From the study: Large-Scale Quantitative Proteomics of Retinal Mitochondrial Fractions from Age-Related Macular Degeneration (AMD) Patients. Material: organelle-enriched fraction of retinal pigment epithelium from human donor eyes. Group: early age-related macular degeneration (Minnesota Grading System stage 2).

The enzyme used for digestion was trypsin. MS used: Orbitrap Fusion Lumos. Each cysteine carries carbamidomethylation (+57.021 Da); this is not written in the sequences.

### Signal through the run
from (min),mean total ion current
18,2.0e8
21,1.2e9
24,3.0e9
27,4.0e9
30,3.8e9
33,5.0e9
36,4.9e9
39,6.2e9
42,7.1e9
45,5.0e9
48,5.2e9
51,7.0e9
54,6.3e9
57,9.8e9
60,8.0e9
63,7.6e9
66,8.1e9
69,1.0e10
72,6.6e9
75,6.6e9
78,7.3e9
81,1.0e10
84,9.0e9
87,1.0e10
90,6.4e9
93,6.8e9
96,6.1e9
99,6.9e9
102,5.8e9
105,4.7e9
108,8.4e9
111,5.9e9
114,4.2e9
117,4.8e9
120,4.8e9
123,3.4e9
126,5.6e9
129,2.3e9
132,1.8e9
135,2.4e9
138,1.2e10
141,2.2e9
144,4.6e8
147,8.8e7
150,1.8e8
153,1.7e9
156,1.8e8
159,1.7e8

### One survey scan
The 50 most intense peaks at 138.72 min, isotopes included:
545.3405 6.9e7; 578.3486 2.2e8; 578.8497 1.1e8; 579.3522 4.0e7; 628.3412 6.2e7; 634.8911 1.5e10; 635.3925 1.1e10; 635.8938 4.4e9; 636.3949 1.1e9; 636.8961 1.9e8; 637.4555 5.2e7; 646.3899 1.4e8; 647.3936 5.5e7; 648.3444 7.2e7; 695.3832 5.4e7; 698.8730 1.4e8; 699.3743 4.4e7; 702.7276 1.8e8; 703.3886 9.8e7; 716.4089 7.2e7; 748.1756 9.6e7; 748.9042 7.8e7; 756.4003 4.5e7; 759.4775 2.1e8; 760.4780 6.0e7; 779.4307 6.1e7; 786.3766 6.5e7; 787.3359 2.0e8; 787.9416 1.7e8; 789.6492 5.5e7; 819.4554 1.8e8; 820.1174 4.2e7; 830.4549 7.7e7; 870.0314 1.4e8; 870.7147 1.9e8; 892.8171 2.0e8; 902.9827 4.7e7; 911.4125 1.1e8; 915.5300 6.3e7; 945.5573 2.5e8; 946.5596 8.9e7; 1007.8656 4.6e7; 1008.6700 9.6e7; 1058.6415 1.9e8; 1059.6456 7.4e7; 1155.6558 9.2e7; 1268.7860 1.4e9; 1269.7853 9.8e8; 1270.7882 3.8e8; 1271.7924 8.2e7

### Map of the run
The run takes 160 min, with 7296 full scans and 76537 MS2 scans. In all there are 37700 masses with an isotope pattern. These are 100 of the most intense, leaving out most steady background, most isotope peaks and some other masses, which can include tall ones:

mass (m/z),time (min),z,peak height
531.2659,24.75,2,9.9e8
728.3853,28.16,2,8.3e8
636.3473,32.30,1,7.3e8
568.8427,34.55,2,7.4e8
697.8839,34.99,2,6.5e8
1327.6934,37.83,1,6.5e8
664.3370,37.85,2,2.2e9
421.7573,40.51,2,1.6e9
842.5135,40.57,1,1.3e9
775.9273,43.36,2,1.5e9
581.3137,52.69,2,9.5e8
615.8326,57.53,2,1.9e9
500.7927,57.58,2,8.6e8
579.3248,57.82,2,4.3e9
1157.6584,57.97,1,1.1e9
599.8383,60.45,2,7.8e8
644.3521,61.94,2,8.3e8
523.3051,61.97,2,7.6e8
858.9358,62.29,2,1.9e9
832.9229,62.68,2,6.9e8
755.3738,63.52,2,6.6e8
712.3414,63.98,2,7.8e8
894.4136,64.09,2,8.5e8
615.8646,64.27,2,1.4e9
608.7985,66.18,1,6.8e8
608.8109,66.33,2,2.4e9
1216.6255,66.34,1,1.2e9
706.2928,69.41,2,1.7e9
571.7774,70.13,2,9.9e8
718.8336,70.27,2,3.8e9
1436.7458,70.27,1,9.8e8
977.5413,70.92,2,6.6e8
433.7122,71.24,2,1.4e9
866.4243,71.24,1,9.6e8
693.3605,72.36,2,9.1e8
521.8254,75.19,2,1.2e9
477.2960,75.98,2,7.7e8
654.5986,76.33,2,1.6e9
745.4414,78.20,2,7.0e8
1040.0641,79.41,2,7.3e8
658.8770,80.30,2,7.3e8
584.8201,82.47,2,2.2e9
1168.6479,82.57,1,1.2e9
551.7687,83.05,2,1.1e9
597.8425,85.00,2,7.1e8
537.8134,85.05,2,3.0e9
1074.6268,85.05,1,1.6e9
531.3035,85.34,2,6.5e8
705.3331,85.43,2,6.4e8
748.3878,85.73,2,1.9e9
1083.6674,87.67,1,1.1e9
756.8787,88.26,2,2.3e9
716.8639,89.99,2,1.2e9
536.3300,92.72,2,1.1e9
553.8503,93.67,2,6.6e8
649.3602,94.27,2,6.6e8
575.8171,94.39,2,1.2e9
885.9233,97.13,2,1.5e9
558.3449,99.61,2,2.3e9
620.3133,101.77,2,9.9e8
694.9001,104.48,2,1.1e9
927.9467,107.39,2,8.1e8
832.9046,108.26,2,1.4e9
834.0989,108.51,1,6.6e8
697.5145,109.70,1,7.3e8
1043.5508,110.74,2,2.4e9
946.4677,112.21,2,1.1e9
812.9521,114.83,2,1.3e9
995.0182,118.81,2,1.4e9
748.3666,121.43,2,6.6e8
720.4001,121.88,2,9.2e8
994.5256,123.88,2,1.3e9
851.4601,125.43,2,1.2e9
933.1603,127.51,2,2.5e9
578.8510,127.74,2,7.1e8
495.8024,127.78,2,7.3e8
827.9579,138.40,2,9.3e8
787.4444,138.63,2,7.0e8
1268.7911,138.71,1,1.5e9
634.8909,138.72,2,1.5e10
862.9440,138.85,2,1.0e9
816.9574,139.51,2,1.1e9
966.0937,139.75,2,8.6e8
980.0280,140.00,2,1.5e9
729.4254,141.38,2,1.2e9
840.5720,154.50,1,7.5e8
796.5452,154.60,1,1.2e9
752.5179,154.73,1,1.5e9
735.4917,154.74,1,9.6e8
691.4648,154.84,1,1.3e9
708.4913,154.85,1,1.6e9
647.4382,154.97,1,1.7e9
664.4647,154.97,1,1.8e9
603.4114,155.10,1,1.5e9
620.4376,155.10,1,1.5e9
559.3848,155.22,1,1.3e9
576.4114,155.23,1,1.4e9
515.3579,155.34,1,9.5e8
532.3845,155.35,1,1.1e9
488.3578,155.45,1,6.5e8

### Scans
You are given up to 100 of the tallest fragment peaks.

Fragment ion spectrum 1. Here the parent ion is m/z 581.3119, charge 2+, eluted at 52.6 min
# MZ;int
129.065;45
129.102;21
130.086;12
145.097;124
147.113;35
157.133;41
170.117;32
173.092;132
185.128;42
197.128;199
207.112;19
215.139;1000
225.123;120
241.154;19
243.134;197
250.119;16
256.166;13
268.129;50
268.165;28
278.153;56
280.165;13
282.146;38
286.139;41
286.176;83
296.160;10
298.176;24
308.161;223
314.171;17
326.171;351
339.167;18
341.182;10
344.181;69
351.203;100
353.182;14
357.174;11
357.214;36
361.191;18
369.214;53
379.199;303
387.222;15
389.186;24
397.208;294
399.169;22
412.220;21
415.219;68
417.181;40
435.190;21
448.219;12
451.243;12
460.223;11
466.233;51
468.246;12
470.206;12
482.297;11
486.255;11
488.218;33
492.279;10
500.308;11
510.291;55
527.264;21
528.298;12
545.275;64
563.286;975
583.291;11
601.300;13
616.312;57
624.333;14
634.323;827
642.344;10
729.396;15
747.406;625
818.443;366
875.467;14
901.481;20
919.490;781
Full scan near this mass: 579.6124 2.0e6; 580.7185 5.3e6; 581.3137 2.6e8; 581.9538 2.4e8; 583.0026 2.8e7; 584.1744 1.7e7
Possible sequences:
* EITALAPSTMK (prob. 99%)
Peak annotations:
y1 +K 147.113
y2 +M 278.153
y3 +T 379.199
y4 +S 466.233
y5 +P 563.286
y5++ 282.146
y6 +A 634.323
y7 +L 747.406
y8 +A 818.443
y9 +T 919.490
b2 +EI 243.134
b3 +T 344.181
b4 +A 415.219
b5 +L 528.298
y1-H2O 129.102
y1-NH3 130.086
y3-H2O 361.191
y4-H2O 448.219
y5-H2O 545.275
y6-H2O 616.312
y7-H2O 729.396
y9-H2O 901.481
y9-H2O++ 451.243
b2-H2O 225.123
b3-H2O 326.171
b4-H2O 397.208
b5-H2O 510.291
a2 215.139
a4 387.222
a5 500.308
TA-CO internal 145.097
AL-CO internal 157.133
TA internal 173.092
AL internal 185.128
ALA internal 256.166
PST-H2O internal 268.129
ITA-H2O internal 268.165
PST internal 286.139
ITA internal 286.176
APST internal 357.174
TALA internal 357.214
LAPS internal 369.214
PSTM internal 417.181

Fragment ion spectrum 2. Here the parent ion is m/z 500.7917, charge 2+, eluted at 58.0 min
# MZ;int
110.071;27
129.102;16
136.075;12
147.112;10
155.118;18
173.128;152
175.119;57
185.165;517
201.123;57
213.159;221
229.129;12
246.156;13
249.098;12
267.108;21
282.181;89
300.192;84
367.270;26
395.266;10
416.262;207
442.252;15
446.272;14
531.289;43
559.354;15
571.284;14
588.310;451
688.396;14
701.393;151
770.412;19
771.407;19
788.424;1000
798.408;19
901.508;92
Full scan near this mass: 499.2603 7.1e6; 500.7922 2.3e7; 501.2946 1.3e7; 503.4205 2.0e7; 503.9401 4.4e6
Possible sequences:
* VLSIGDGIAR (prob. 99%)
Peak annotations:
y1 +R 175.119
y2 +A 246.156
y4 +GI 416.262
y5 +D 531.289
y6 +G 588.310
y7 +I 701.393
y8 +S 788.424
y9 +L 901.508
b2 +VL 213.159
b3 +S 300.192
y2-NH3 229.129
y6-NH3 571.284
y8-H2O 770.412
y9-H2O++ 442.252
b3-H2O 282.181
b4-H2O 395.266
a2 185.165
LS-CO internal 173.128
LS internal 201.123

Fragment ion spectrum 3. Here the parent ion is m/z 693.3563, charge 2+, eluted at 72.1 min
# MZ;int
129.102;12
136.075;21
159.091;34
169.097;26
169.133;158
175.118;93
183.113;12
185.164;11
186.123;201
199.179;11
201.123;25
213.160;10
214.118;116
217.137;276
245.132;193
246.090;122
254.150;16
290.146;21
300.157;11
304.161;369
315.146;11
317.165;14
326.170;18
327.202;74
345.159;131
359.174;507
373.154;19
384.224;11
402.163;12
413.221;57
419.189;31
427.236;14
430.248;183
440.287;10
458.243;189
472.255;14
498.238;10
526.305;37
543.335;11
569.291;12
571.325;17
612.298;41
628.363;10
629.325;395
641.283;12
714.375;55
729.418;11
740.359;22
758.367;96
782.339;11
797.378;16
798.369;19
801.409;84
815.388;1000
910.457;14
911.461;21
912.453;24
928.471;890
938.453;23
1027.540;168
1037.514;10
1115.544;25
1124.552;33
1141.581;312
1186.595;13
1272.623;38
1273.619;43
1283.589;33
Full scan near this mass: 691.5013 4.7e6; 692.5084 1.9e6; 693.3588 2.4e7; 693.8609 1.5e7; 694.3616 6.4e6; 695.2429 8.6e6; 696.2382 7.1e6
Possible sequences:
* IMNVIGEPIDER (prob. 99%)
Peak annotations:
y1 +R 175.118
y2 +E 304.161
y3 +D 419.189
y5 +PI 629.325
y6 +E 758.367
y7 +G 815.388
y8 +I 928.471
y9 +V 1027.540
y10 +N 1141.581
y11 +M 1272.623
b2 +IM 245.132
b3 +N 359.174
b4 +V 458.243
b5 +I 571.325
y3-NH3 402.163
y5-NH3 612.298
y7-H2O 797.378
y7-NH3 798.369
y8-H2O 910.457
y10-NH3 1124.552
b7-NH3 740.359
a2 217.137
a4 430.248
a5 543.335
VI-CO internal 185.164
NV-CO internal 186.123
VI internal 213.160
NV internal 214.118
MN internal 246.090
IGE internal 300.157
PID internal 326.170
NVI internal 327.202
MNV internal 345.159
NVIG internal 384.224
y11 isotope 1273.619

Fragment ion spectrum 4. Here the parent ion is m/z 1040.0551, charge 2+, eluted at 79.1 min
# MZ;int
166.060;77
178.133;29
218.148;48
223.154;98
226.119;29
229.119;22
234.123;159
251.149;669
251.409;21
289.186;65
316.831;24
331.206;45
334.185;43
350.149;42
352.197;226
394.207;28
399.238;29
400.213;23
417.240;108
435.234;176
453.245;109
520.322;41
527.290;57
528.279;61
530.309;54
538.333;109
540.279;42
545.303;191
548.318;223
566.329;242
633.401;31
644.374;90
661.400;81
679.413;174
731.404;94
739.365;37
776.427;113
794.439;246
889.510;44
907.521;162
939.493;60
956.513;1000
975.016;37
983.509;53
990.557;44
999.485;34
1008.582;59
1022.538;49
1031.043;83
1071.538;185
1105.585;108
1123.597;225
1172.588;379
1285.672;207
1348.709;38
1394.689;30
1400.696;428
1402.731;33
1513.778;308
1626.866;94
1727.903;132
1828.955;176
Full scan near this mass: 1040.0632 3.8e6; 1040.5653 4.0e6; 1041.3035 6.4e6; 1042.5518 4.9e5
Possible sequences:
* LHTTLLDITDPQSVQQAAK (prob. 99%)
Peak annotations:
y2 +AK 218.148
y3 +A 289.186
y4 +Q 417.240
y5 +Q 545.303
y6 +V 644.374
y7 +S 731.404
y9 +PQ 956.513
y10 +D 1071.538
y11 +T 1172.588
y12 +I 1285.672
y13 +D 1400.696
y14 +L 1513.778
y15 +L 1626.866
y16 +T 1727.903
y17 +T 1828.955
y18++ +H 983.509
b2 +LH 251.149
b3 +T 352.197
b4 +T 453.245
b5 +L 566.329
b6 +L 679.413
b7 +D 794.439
b8 +I 907.521
b10 +TD 1123.597
b12 +PQ 1348.709
y4-NH3 400.213
y5-NH3 528.279
y9-NH3 939.493
b3-H2O 334.185
b4-H2O 435.234
b5-H2O 548.318
b6-H2O 661.400
b7-H2O 776.427
b8-H2O 889.510
b9-H2O 990.557
b10-H2O 1105.585
a2 223.154
a5 538.333
prec-H2O++ 1031.043
PQ internal 226.119
LD internal 229.119
PQSVQ internal 540.279

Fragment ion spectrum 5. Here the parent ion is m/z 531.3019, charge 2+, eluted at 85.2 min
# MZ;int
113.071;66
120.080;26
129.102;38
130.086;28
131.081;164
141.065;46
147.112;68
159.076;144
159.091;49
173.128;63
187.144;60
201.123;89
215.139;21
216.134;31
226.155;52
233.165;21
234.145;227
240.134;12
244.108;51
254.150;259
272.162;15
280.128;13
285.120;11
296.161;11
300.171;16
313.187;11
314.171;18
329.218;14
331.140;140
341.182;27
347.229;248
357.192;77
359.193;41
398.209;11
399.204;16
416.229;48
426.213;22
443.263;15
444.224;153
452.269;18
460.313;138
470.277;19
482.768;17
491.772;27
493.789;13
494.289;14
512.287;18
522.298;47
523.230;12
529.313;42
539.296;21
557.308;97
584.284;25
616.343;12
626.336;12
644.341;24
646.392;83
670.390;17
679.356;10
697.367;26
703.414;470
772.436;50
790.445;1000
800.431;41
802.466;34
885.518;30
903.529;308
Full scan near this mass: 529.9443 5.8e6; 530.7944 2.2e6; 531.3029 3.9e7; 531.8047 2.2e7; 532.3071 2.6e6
Possible sequences:
* GTLSGWILSK (prob. 99%)
Peak annotations:
y1 +K 147.112
y2 +S 234.145
y3 +L 347.229
y4 +I 460.313
y5 +W 646.392
y6 +G 703.414
y7 +S 790.445
y8 +L 903.529
y8++ 452.269
b2 +GT 159.076
b3 +L 272.162
b4 +S 359.193
y1-H2O 129.102
y1-NH3 130.086
y2-H2O 216.134
y3-H2O 329.218
y7-H2O 772.436
y8-H2O 885.518
y8-H2O++ 443.263
y9-H2O++ 493.789
b2-H2O 141.065
b3-H2O 254.150
b4-H2O 341.182
b6-H2O 584.284
b7-H2O 697.367
a2 131.081
prec-H2O++ 522.298
LS-CO internal 173.128
TL-CO internal 187.144
LS internal 201.123
TL internal 215.139
GW internal 244.108
WI internal 300.171
SGW internal 331.140
GWI internal 357.192
LSGW internal 444.224
GWIL internal 470.277
immonium W 159.091
y9-H2O++ isotope 494.289

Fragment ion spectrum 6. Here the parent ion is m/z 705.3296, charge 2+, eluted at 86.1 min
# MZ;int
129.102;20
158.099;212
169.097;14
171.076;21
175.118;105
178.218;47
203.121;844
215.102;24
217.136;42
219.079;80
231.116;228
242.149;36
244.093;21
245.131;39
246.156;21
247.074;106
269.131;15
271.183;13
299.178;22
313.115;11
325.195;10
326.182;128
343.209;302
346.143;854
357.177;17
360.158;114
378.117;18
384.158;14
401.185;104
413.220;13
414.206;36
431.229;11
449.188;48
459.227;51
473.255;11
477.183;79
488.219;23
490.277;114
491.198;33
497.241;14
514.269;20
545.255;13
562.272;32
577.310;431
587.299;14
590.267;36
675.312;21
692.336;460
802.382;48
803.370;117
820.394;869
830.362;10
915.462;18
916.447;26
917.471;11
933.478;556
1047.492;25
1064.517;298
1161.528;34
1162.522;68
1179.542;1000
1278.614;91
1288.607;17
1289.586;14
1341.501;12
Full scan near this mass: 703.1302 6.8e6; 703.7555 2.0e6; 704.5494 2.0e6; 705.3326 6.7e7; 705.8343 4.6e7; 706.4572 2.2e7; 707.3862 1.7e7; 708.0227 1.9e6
Possible sequences:
* MVDMLQDSFPAR (prob. 99%)
Peak annotations:
y1 +R 175.118
y2 +A 246.156
y3 +P 343.209
y4 +F 490.277
y5 +S 577.310
y6 +D 692.336
y7 +Q 820.394
y8 +L 933.478
y9 +M 1064.517
y10 +D 1179.542
y11 +V 1278.614
b2 +MV 231.116
b3 +D 346.143
b4 +M 477.183
b5 +L 590.267
y3-NH3 326.182
y4-NH3 473.255
y6-NH3 675.312
y7-H2O 802.382
y7-NH3 803.370
y8-H2O 915.462
y8-NH3 916.447
y9-NH3 1047.492
y10-H2O 1161.528
y10-NH3 1162.522
a2 203.121
a4 449.188
a5 562.272
PA internal 169.097
VD internal 215.102
ML-CO internal 217.136
DM-CO internal 219.079
LQ internal 242.149
QD internal 244.093
ML internal 245.131
DM internal 247.074
LQD internal 357.177
DML internal 360.158
VDML internal 459.227
DMLQ internal 488.219

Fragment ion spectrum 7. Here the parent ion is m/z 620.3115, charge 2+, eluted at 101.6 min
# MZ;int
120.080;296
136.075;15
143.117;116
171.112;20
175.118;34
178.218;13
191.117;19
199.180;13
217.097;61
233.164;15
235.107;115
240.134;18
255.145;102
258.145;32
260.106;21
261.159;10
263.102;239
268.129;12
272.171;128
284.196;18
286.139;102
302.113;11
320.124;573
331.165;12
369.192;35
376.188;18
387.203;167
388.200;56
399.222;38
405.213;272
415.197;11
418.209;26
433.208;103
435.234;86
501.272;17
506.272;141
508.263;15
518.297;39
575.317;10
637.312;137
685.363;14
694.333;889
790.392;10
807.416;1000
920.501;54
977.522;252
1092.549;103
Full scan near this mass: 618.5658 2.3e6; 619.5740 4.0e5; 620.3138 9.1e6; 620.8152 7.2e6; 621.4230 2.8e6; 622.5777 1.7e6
Possible sequences:
* FDGILGMAYPR (prob. 99%)
Peak annotations:
y1 +R 175.118
y2 +P 272.171
y3 +Y 435.234
y4 +A 506.272
y5 +M 637.312
y6 +G 694.333
y7 +L 807.416
y8 +I 920.501
y9 +G 977.522
y10 +D 1092.549
b2 +FD 263.102
b3 +G 320.124
b4 +I 433.208
y2-NH3 255.145
y3-NH3 418.209
y7-NH3 790.392
b3-H2O 302.113
b4-H2O 415.197
a2 235.107
a4 405.213
GI-CO internal 143.117
GI internal 171.112
GMA internal 260.106
GIL internal 284.196
DGI internal 286.139
DGIL internal 399.222
immonium F 120.080
immonium Y 136.075

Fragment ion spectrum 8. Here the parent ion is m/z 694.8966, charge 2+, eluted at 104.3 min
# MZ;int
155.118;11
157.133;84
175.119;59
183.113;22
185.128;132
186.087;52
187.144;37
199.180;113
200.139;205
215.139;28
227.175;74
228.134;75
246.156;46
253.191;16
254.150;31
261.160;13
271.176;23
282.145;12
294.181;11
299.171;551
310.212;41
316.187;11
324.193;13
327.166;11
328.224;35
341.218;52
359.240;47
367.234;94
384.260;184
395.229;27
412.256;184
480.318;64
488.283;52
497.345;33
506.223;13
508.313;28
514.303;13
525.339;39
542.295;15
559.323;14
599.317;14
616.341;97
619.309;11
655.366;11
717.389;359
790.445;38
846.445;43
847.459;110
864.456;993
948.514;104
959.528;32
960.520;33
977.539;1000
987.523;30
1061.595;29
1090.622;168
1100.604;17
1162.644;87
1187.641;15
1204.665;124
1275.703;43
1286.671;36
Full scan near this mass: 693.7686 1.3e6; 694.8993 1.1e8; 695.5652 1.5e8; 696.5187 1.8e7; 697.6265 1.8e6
Possible sequences:
* LANILFTQELAR (prob. 99%)
Peak annotations:
y1 +R 175.119
y2 +A 246.156
y3 +L 359.240
y4 +E 488.283
y5 +Q 616.341
y6 +T 717.389
y7 +F 864.456
y8 +L 977.539
y9 +I 1090.622
y10 +N 1204.665
y11 +A 1275.703
b2 +LA 185.128
b3 +N 299.171
b4 +I 412.256
b5 +L 525.339
y5-NH3 599.317
y7-H2O 846.445
y8-H2O 959.528
y8-NH3 960.520
y10-NH3 1187.641
b3-NH3 282.145
b4-NH3 395.229
b5-NH3 508.313
a2 157.133
a3 271.176
a4 384.260
a5 497.345
AN internal 186.087
NI-CO internal 200.139
NI internal 228.134
LF internal 261.160
NIL internal 341.218
FTQE internal 506.223
Likely co-fragmented peptide: IITLTGPTNAIFK/2 at m/z 694.91, with b2 227.175, y2 294.181, b3 328.224, y7 790.445, y9 948.514, y10 1061.595, y11 1162.644

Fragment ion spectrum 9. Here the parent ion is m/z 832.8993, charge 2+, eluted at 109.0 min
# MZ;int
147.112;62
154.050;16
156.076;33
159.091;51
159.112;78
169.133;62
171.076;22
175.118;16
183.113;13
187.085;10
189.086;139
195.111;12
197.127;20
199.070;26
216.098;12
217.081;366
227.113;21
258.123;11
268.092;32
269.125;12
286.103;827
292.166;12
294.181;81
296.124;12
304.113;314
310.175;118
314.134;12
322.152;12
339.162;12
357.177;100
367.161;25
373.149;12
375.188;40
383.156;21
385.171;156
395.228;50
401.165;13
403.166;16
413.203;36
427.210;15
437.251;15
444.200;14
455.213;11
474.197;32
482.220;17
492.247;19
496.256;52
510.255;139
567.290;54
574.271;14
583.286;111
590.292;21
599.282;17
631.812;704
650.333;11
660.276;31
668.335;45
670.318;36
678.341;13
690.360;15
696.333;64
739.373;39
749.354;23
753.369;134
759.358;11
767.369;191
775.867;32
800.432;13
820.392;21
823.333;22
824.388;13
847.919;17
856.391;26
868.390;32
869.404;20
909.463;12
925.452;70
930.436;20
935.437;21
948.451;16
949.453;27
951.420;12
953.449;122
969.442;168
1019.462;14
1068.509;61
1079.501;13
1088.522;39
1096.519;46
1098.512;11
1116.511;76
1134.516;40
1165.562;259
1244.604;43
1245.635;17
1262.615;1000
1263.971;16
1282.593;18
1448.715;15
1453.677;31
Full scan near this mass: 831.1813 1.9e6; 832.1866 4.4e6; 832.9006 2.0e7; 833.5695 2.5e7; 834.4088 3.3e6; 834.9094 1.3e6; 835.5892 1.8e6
Possible sequences:
* SESVPPVTDWAWYK (prob. 99%)
Peak annotations:
y1 +K 147.112
y2 +Y 310.175
y3 +W 496.256
y4 +A 567.290
y5 +W 753.369
y6 +D 868.390
y7 +T 969.442
y8 +V 1068.509
y9 +P 1165.562
y9++ 583.286
y10 +P 1262.615
y10++ 631.812
y12 +SV 1448.715
b2 +SE 217.081
b3 +S 304.113
b10 1098.512
y2-H2O 292.166
y10-H2O 1244.604
b2-H2O 199.070
b3-H2O 286.103
b4-H2O 385.171
b5-H2O 482.220
b7-H2O 678.341
a2 189.086
prec-NH3++ 824.388
VP-CO internal 169.133
PP internal 195.111
VP internal 197.127
WA internal 258.123
VPP internal 294.181
DWA internal 373.149
PPVT internal 395.228
ESVP internal 413.203
WAW internal 444.200
TDWA internal 474.197
PPVTD internal 510.255
PVTDW internal 599.282
PVTDWA internal 670.318
PPVTDW internal 696.333
immonium W 159.091

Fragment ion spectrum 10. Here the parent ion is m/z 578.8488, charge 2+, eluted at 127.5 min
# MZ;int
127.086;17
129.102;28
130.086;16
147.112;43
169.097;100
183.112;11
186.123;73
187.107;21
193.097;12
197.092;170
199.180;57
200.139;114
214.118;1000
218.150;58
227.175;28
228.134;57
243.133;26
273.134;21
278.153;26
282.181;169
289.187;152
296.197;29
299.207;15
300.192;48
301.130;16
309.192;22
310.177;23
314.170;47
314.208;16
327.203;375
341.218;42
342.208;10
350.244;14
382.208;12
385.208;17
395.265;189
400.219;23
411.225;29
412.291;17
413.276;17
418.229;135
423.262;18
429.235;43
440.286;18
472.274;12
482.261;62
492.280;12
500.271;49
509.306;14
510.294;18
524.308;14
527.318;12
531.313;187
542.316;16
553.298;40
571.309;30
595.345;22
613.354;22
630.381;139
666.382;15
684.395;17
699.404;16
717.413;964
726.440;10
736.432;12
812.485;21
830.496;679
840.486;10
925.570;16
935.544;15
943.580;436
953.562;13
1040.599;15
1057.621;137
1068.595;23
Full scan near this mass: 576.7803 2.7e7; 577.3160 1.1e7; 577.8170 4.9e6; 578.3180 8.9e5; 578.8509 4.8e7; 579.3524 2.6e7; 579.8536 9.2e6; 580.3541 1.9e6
Possible sequences:
* VNLLSVLEAAK (prob. 99%)
Peak annotations:
y1 +K 147.112
y2 +A 218.150
y3 +A 289.187
y4 +E 418.229
y5 +L 531.313
y6 +V 630.381
y7 +S 717.413
y8 +L 830.496
y9 +L 943.580
y10 +N 1057.621
b2 +VN 214.118
b3 +L 327.203
b4 +L 440.286
b5 +S 527.318
y1-H2O 129.102
y1-NH3 130.086
y2-H2O 200.139
y4-H2O 400.219
y6-NH3 613.354
y7-H2O 699.404
y8-H2O 812.485
y9-H2O 925.570
y10-NH3 1040.599
b2-NH3 197.092
b3-H2O 309.192
b3-NH3 310.177
b4-NH3 423.262
b5-H2O 509.306
b5-NH3 510.294
a2 186.123
a3 299.207
a4 412.291
SV-H2O internal 169.097
SV internal 187.107
LL-CO internal 199.180
LL internal 227.175
NL internal 228.134
LE internal 243.133
LSV-H2O internal 282.181
LLS-H2O internal 296.197
LSV internal 300.192
LEA internal 314.170
LLS internal 314.208
NLL internal 341.218
LEAA internal 385.208
LLSV internal 413.276
SVLE internal 429.235

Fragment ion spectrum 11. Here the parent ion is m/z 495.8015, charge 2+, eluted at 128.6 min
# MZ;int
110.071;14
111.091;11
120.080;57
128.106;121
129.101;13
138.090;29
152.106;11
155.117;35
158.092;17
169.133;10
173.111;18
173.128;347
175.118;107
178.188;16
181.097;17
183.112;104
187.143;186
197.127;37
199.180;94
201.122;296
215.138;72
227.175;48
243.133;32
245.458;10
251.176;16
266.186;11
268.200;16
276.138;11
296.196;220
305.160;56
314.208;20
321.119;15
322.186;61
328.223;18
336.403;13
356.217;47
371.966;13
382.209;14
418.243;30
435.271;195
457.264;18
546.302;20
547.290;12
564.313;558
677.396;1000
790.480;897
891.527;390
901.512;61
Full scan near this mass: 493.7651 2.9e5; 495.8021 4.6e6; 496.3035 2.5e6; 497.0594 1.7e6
Possible sequences:
* VTILELFR (prob. 99%)
Peak annotations:
y1 +R 175.118
y2 +F 322.186
y3 +L 435.271
y4 +E 564.313
y5 +L 677.396
y6 +I 790.480
y7 +T 891.527
b2 +VT 201.122
b3 +I 314.208
y1-NH3 158.092
y2-NH3 305.160
y3-NH3 418.243
y4-H2O 546.302
y4-NH3 547.290
b2-H2O 183.112
b3-H2O 296.196
a2 173.128
TI-CO internal 187.143
TI-H2O internal 197.127
IL-CO internal 199.180
TI internal 215.138
IL internal 227.175
LE internal 243.133
TIL internal 328.223
ILE internal 356.217
TILE internal 457.264
immonium F 120.080

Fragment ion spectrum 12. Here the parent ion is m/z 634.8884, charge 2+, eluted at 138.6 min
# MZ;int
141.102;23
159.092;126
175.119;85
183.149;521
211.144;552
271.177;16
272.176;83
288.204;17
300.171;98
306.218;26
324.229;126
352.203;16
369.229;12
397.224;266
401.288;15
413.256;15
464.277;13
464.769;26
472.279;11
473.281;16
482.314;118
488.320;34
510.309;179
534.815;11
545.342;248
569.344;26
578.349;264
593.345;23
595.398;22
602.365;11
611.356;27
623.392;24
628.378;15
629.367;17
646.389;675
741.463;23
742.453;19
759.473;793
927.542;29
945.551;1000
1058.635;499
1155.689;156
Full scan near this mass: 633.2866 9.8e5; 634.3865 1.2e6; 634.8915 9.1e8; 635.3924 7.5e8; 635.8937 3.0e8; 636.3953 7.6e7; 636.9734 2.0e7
Possible sequences:
* IPLWLTGSLLR (prob. 99%)
Peak annotations:
y1 +R 175.119
y2 +L 288.204
y3 +L 401.288
y4 +S 488.320
y5 +G 545.342
y6 +T 646.389
y7 +L 759.473
y8 +W 945.551
y8++ 473.281
y9 +L 1058.635
y10 +P 1155.689
y10++ 578.349
b2 +IP 211.144
b3 +L 324.229
b4 +W 510.309
b5 +L 623.392
y2-NH3 271.177
y6-H2O 628.378
y6-NH3 629.367
y7-H2O 741.463
y7-NH3 742.453
y8-H2O 927.542
y8-H2O++ 464.277
y8-NH3++ 464.769
y10-H2O++ 569.344
b3-H2O 306.218
a2 183.149
a4 482.314
a5 595.398
LW-CO internal 272.176
LW internal 300.171
PLW internal 397.224
LWL internal 413.256
PLWLT internal 611.356
immonium W 159.092

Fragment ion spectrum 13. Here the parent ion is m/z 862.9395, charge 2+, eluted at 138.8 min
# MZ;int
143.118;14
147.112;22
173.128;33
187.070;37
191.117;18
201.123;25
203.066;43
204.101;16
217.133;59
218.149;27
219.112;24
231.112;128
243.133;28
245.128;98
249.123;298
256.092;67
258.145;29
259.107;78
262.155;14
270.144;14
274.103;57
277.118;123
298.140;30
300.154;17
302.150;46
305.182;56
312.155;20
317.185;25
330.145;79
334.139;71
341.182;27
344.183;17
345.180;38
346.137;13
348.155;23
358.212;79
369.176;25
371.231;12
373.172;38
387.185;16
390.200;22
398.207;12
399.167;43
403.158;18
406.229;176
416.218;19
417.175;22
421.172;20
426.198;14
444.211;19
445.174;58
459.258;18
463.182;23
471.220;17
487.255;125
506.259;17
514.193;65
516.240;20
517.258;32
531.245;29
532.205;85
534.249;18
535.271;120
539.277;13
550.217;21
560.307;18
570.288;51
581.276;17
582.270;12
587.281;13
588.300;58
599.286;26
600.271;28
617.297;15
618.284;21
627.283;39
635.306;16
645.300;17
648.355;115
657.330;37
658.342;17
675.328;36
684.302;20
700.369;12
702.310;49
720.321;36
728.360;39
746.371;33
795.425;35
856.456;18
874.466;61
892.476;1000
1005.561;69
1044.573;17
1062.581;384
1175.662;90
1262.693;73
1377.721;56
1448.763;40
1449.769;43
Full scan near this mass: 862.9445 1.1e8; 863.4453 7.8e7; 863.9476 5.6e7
Possible sequences:
* EFADSLGIPFLETSAK (prob. 99%)
Peak annotations:
y1 +K 147.112
y2 +A 218.149
y3 +S 305.182
y4 +T 406.229
y5 +E 535.271
y6 +L 648.355
y7 +F 795.425
y8 +P 892.476
y9 +I 1005.561
y10 +G 1062.581
y11 +L 1175.662
y12 +S 1262.693
y13 +D 1377.721
y14 +A 1448.763
b2 +EF 277.118
b3 +A 348.155
b4 +D 463.182
b5 +S 550.217
b7 +LG 720.321
y2-NH3 201.123
y5-H2O 517.258
y8-H2O 874.466
y10-H2O 1044.573
b2-H2O 259.107
b3-H2O 330.145
b4-H2O 445.174
b5-H2O 532.205
b7-H2O 702.310
a2 249.123
AD internal 187.070
FA-CO internal 191.117
DS internal 203.066
PF-CO internal 217.133
FA internal 219.112
LE internal 243.133
PF internal 245.128
ADS-H2O internal 256.092
SLG internal 258.145
ADS internal 274.103
FAD internal 334.139
LET internal 344.183
IPF internal 358.212
SLGI internal 371.231
DSLG internal 373.172
ADSL internal 387.185
FLE internal 390.200
FADS internal 421.172
PFLE internal 487.255
PFLET internal 588.300
y14 isotope 1449.769

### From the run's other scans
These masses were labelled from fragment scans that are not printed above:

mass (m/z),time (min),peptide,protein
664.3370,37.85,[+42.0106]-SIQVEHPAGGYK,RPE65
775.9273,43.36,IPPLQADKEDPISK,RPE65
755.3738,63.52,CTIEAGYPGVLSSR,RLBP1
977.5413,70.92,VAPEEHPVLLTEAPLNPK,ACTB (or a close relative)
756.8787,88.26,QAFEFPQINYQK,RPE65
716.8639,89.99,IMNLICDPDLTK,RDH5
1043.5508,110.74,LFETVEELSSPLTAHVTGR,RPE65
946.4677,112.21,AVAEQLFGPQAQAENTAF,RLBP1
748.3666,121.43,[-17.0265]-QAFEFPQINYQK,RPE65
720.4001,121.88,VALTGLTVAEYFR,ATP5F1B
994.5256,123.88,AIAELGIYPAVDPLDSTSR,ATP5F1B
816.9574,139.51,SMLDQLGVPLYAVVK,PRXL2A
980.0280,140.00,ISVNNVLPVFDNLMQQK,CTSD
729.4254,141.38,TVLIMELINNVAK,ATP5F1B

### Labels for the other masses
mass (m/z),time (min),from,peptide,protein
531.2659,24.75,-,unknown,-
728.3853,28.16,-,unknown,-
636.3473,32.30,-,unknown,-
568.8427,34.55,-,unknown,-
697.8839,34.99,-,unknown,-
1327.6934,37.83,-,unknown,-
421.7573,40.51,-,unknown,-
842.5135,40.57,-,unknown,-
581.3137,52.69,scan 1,EITALAPSTMK,ACTB (or a close relative)
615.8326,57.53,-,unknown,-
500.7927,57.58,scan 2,VLSIGDGIAR,ATP5F1A
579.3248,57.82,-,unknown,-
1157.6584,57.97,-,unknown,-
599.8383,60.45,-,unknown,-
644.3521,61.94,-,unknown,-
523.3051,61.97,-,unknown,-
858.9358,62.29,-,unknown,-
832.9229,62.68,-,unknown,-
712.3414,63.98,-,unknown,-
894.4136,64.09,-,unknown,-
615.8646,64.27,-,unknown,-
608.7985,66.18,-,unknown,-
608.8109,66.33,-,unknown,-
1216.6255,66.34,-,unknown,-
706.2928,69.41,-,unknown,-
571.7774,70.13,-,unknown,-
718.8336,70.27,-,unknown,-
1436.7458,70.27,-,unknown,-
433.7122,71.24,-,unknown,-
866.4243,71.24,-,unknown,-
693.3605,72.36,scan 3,IMNVIGEPIDER,ATP5F1B
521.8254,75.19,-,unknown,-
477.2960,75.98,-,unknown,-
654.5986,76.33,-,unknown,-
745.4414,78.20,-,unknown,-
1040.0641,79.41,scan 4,LHTTLLDITDPQSVQQAAK,RDH5
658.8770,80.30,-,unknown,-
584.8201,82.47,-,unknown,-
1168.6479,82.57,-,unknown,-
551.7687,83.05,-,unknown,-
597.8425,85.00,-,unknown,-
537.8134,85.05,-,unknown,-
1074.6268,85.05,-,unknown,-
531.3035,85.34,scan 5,GTLSGWILSK,CANX
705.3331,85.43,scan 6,MVDMLQDSFPAR,RLBP1
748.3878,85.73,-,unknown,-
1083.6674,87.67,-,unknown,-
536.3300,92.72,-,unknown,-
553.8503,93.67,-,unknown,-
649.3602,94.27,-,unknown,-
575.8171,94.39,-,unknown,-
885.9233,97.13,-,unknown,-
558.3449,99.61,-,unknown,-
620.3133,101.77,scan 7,FDGILGMAYPR,CTSD
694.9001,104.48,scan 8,LANILFTQELAR,RDH11
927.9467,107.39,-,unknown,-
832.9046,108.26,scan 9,SESVPPVTDWAWYK,BSG
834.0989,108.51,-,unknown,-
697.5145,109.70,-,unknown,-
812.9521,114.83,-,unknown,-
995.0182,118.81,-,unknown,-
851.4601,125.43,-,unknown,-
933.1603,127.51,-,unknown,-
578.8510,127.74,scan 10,VNLLSVLEAAK,PRXL2A
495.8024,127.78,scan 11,VTILELFR,SLC2A1
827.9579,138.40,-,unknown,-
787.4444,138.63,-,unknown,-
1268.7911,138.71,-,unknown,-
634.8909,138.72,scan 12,IPLWLTGSLLR,RPE65
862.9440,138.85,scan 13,EFADSLGIPFLETSAK,RAB1A (or a close relative)
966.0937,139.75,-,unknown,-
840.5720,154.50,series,"likely an ethoxylated polymer, in a series with steps of C2H4O",-
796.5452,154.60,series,"likely an ethoxylated polymer, in a series with steps of C2H4O",-
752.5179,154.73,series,"likely an ethoxylated polymer, in a series with steps of C2H4O",-
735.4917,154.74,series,"likely an ethoxylated polymer, in a series with steps of C2H4O",-
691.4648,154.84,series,"likely an ethoxylated polymer, in a series with steps of C2H4O",-
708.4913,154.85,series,"likely an ethoxylated polymer, in a series with steps of C2H4O",-
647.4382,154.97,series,"likely an ethoxylated polymer, in a series with steps of C2H4O",-
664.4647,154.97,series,"likely an ethoxylated polymer, in a series with steps of C2H4O",-
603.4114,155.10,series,"likely an ethoxylated polymer, in a series with steps of C2H4O",-
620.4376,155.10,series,"likely an ethoxylated polymer, in a series with steps of C2H4O",-
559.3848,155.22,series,"likely an ethoxylated polymer, in a series with steps of C2H4O",-
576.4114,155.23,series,"likely an ethoxylated polymer, in a series with steps of C2H4O",-
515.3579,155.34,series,"likely an ethoxylated polymer, in a series with steps of C2H4O",-
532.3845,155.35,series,"likely an ethoxylated polymer, in a series with steps of C2H4O",-
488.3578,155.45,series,"likely an ethoxylated polymer, in a series with steps of C2H4O",-

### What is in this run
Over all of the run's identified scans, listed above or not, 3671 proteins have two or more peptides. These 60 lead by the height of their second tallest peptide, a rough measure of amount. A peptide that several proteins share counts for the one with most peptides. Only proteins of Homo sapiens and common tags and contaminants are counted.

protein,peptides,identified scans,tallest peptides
"Retinoid isomerohydrolase (RPE65, Q16518)",124,452,1.5e10 2.4e9 2.3e9
"ATP synthase F(1) complex subunit beta, mitochondrial (ATP5F1B, P06576)",51,148,1.3e9 1.2e9 9.2e8
"Retinaldehyde-binding protein 1 (RLBP1, P12271)",36,95,1.7e9 1.1e9 6.6e8
"Cathepsin D (CTSD, P07339)",44,140,1.5e9 9.9e8 3.1e8
"Actin, cytoplasmic 1 (ACTB, P60709)",48,132,1.6e9 9.5e8 6.6e8
"RPE-retinal G protein-coupled receptor (RGR, P47804)",24,126,3.5e9 8.8e8 1.2e8
"Retinol dehydrogenase 5 (RDH5, Q92781)",37,92,1.2e9 7.3e8 3.9e8
"Peroxiredoxin-like 2A (PRXL2A, Q9BRX8)",25,56,1.1e9 7.1e8 2.1e8
"ADP/ATP translocase 1 (SLC25A4, P12235)",30,85,2.3e9 5.1e8 3.7e8
"Basigin (BSG, P35613)",28,91,1.4e9 4.7e8 2.5e8
"Sodium/potassium-transporting ATPase subunit alpha-1 (ATP1A1, P05023)",55,109,5.4e8 4.6e8 2.1e8
"Amino acid transporter heavy chain SLC3A2 (SLC3A2, P08195)",48,69,5.8e8 4.6e8 2.1e8
"ATP synthase F(1) complex subunit alpha, mitochondrial (ATP5F1A, P25705)",48,109,8.6e8 3.9e8 2.5e8
"Ras-related protein Rab-7a (RAB7A, P51149)",22,46,4.2e8 3.8e8 2.6e8
"Calnexin (CANX, P27824)",64,156,6.5e8 3.5e8 3.0e8
"Retinol dehydrogenase 11 (RDH11, Q8TC12)",31,63,1.1e9 3.5e8 2.4e8
"Prosaposin (PSAP, P07602)",36,74,4.1e8 3.1e8 5.6e7
"Solute carrier family 2, facilitated glucose transporter member 1 (SLC2A1, P11166)",23,47,7.3e8 3.1e8 6.7e7
"ATP synthase peripheral stalk subunit OSCP, mitochondrial (ATP5PO, P48047)",19,34,4.2e8 2.8e8 1.8e7
"Endoplasmic reticulum chaperone BiP (HSPA5, P11021)",48,94,3.9e8 2.4e8 2.1e8
"Non-selective voltage-gated ion channel VDAC1 (VDAC1, P21796)",21,65,3.3e8 2.4e8 2.3e8
"Glyceraldehyde-3-phosphate dehydrogenase (GAPDH, P04406)",29,63,4.7e8 2.4e8 1.3e8
"Non-selective voltage-gated ion channel VDAC2 (VDAC2, P45880)",19,41,3.9e8 2.4e8 1.9e8
"Integrin alpha-V (ITGAV, P06756)",73,151,2.4e8 2.3e8 2.1e8
"CDGSH iron-sulfur domain-containing protein 1 (CISD1, Q9NZ45)",7,14,2.7e8 2.3e8 0
"Retinol dehydrogenase 10 (RDH10, Q8IZV5)",25,55,2.9e8 2.2e8 2.7e7
"Tubulin beta-4B chain (TUBB4B, P68371)",55,133,5.8e8 2.1e8 1.5e8
"Tubulin alpha-1B chain (TUBA1B, P68363) (or a close relative)",46,94,9.4e8 2.1e8 1.6e8
"Protein disulfide-isomerase A3 (PDIA3, P30101)",55,100,5.9e8 2.0e8 1.4e8
"ADP/ATP translocase 2 (SLC25A5, P05141)",11,22,5.6e8 2.0e8 1.9e8
"Prenylcysteine oxidase 1 (PCYOX1, Q9UHG3)",33,84,2.9e8 1.9e8 1.5e8
"Calreticulin (CALR, P27797)",29,70,2.9e8 1.9e8 1.7e8
"Prohibitin 1 (PHB1, P35232)",23,31,2.4e8 1.9e8 1.3e8
"Mitochondrial 2-oxoglutarate/malate carrier protein (SLC25A11, Q02978)",24,48,2.0e8 1.8e8 9.0e7
"Ezrin (EZR, P15311)",44,77,2.3e8 1.7e8 1.1e8
"Erlin-2 (ERLIN2, O94905)",27,46,1.8e8 1.7e8 1.5e8
"Malate dehydrogenase, mitochondrial (MDH2, P40926)",15,21,2.0e8 1.7e8 1.3e7
"ATP synthase F(1) complex subunit gamma, mitochondrial (ATP5F1C, P36542)",10,14,1.8e8 1.7e8 1.6e8
"Protein disulfide-isomerase (P4HB, P07237)",40,72,2.5e8 1.6e8 1.1e8
"Dolichyl-diphosphooligosaccharide--protein glycosyltransferase subunit 1 (RPN1, P04843)",38,72,2.5e8 1.6e8 1.5e8
"Very-long-chain 3-oxoacyl-CoA reductase (HSD17B12, Q53GQ0)",25,41,2.8e8 1.6e8 1.3e8
"Lysosome-associated membrane glycoprotein 2 (LAMP2, P13473)",12,21,2.6e8 1.6e8 8.6e7
"MICOS complex subunit MIC60 (IMMT, Q16891)",49,88,1.6e8 1.5e8 8.4e7
"Retinol-binding protein 3 (RBP3, P10745)",78,130,4.4e8 1.4e8 1.3e8
"Long-chain-fatty-acid--CoA ligase 5 (ACSL5, Q9ULC5)",44,72,1.6e8 1.4e8 1.3e8
"Brain acid soluble protein 1 (BASP1, P80723)",27,44,2.4e8 1.4e8 7.9e7
"Solute carrier family 25 member 3 (SLC25A3, Q00325)",21,37,3.7e8 1.4e8 6.5e7
"Ubiquitin-ribosomal protein eL40 fusion protein (UBA52, P62987) (or a close relative)",5,8,4.1e8 1.4e8 4.6e6
"Trifunctional enzyme subunit alpha, mitochondrial (HADHA, P40939)",49,94,2.5e8 1.3e8 1.2e8
"2-hydroxyacyl-CoA lyase 2 (ILVBL, A1L0T0)",34,61,1.4e8 1.3e8 9.2e7
"Ras-related protein Rab-1A (RAB1A, P62820)",15,28,1.0e9 1.3e8 9.3e7
"Sodium/potassium-transporting ATPase subunit beta-1 (ATP1B1, P05026)",16,27,1.3e8 1.3e8 9.0e7
"Collectrin (CLTRN, Q9HBJ8)",9,14,1.4e8 1.3e8 3.6e7
"Endoplasmin (HSP90B1, P14625)",66,117,1.4e8 1.2e8 1.2e8
"Epoxide hydrolase 1 (EPHX1, P07099)",42,74,3.0e8 1.2e8 6.6e7
"Chloride intracellular channel protein 6 (CLIC6, Q96NY7)",36,73,2.7e8 1.2e8 1.0e8
"Integrin beta-8 (ITGB8, P26012)",33,66,2.5e8 1.2e8 1.0e8
"Stress-70 protein, mitochondrial (HSPA9, P38646)",33,59,1.5e8 1.2e8 8.1e7
"NADH dehydrogenase [ubiquinone] 1 alpha subcomplex subunit 9, mitochondrial (NDUFA9, Q16795)",22,36,1.6e8 1.2e8 7.2e7
"Peroxiredoxin-1 (PRDX1, Q06830)",17,31,1.7e8 1.2e8 3.6e7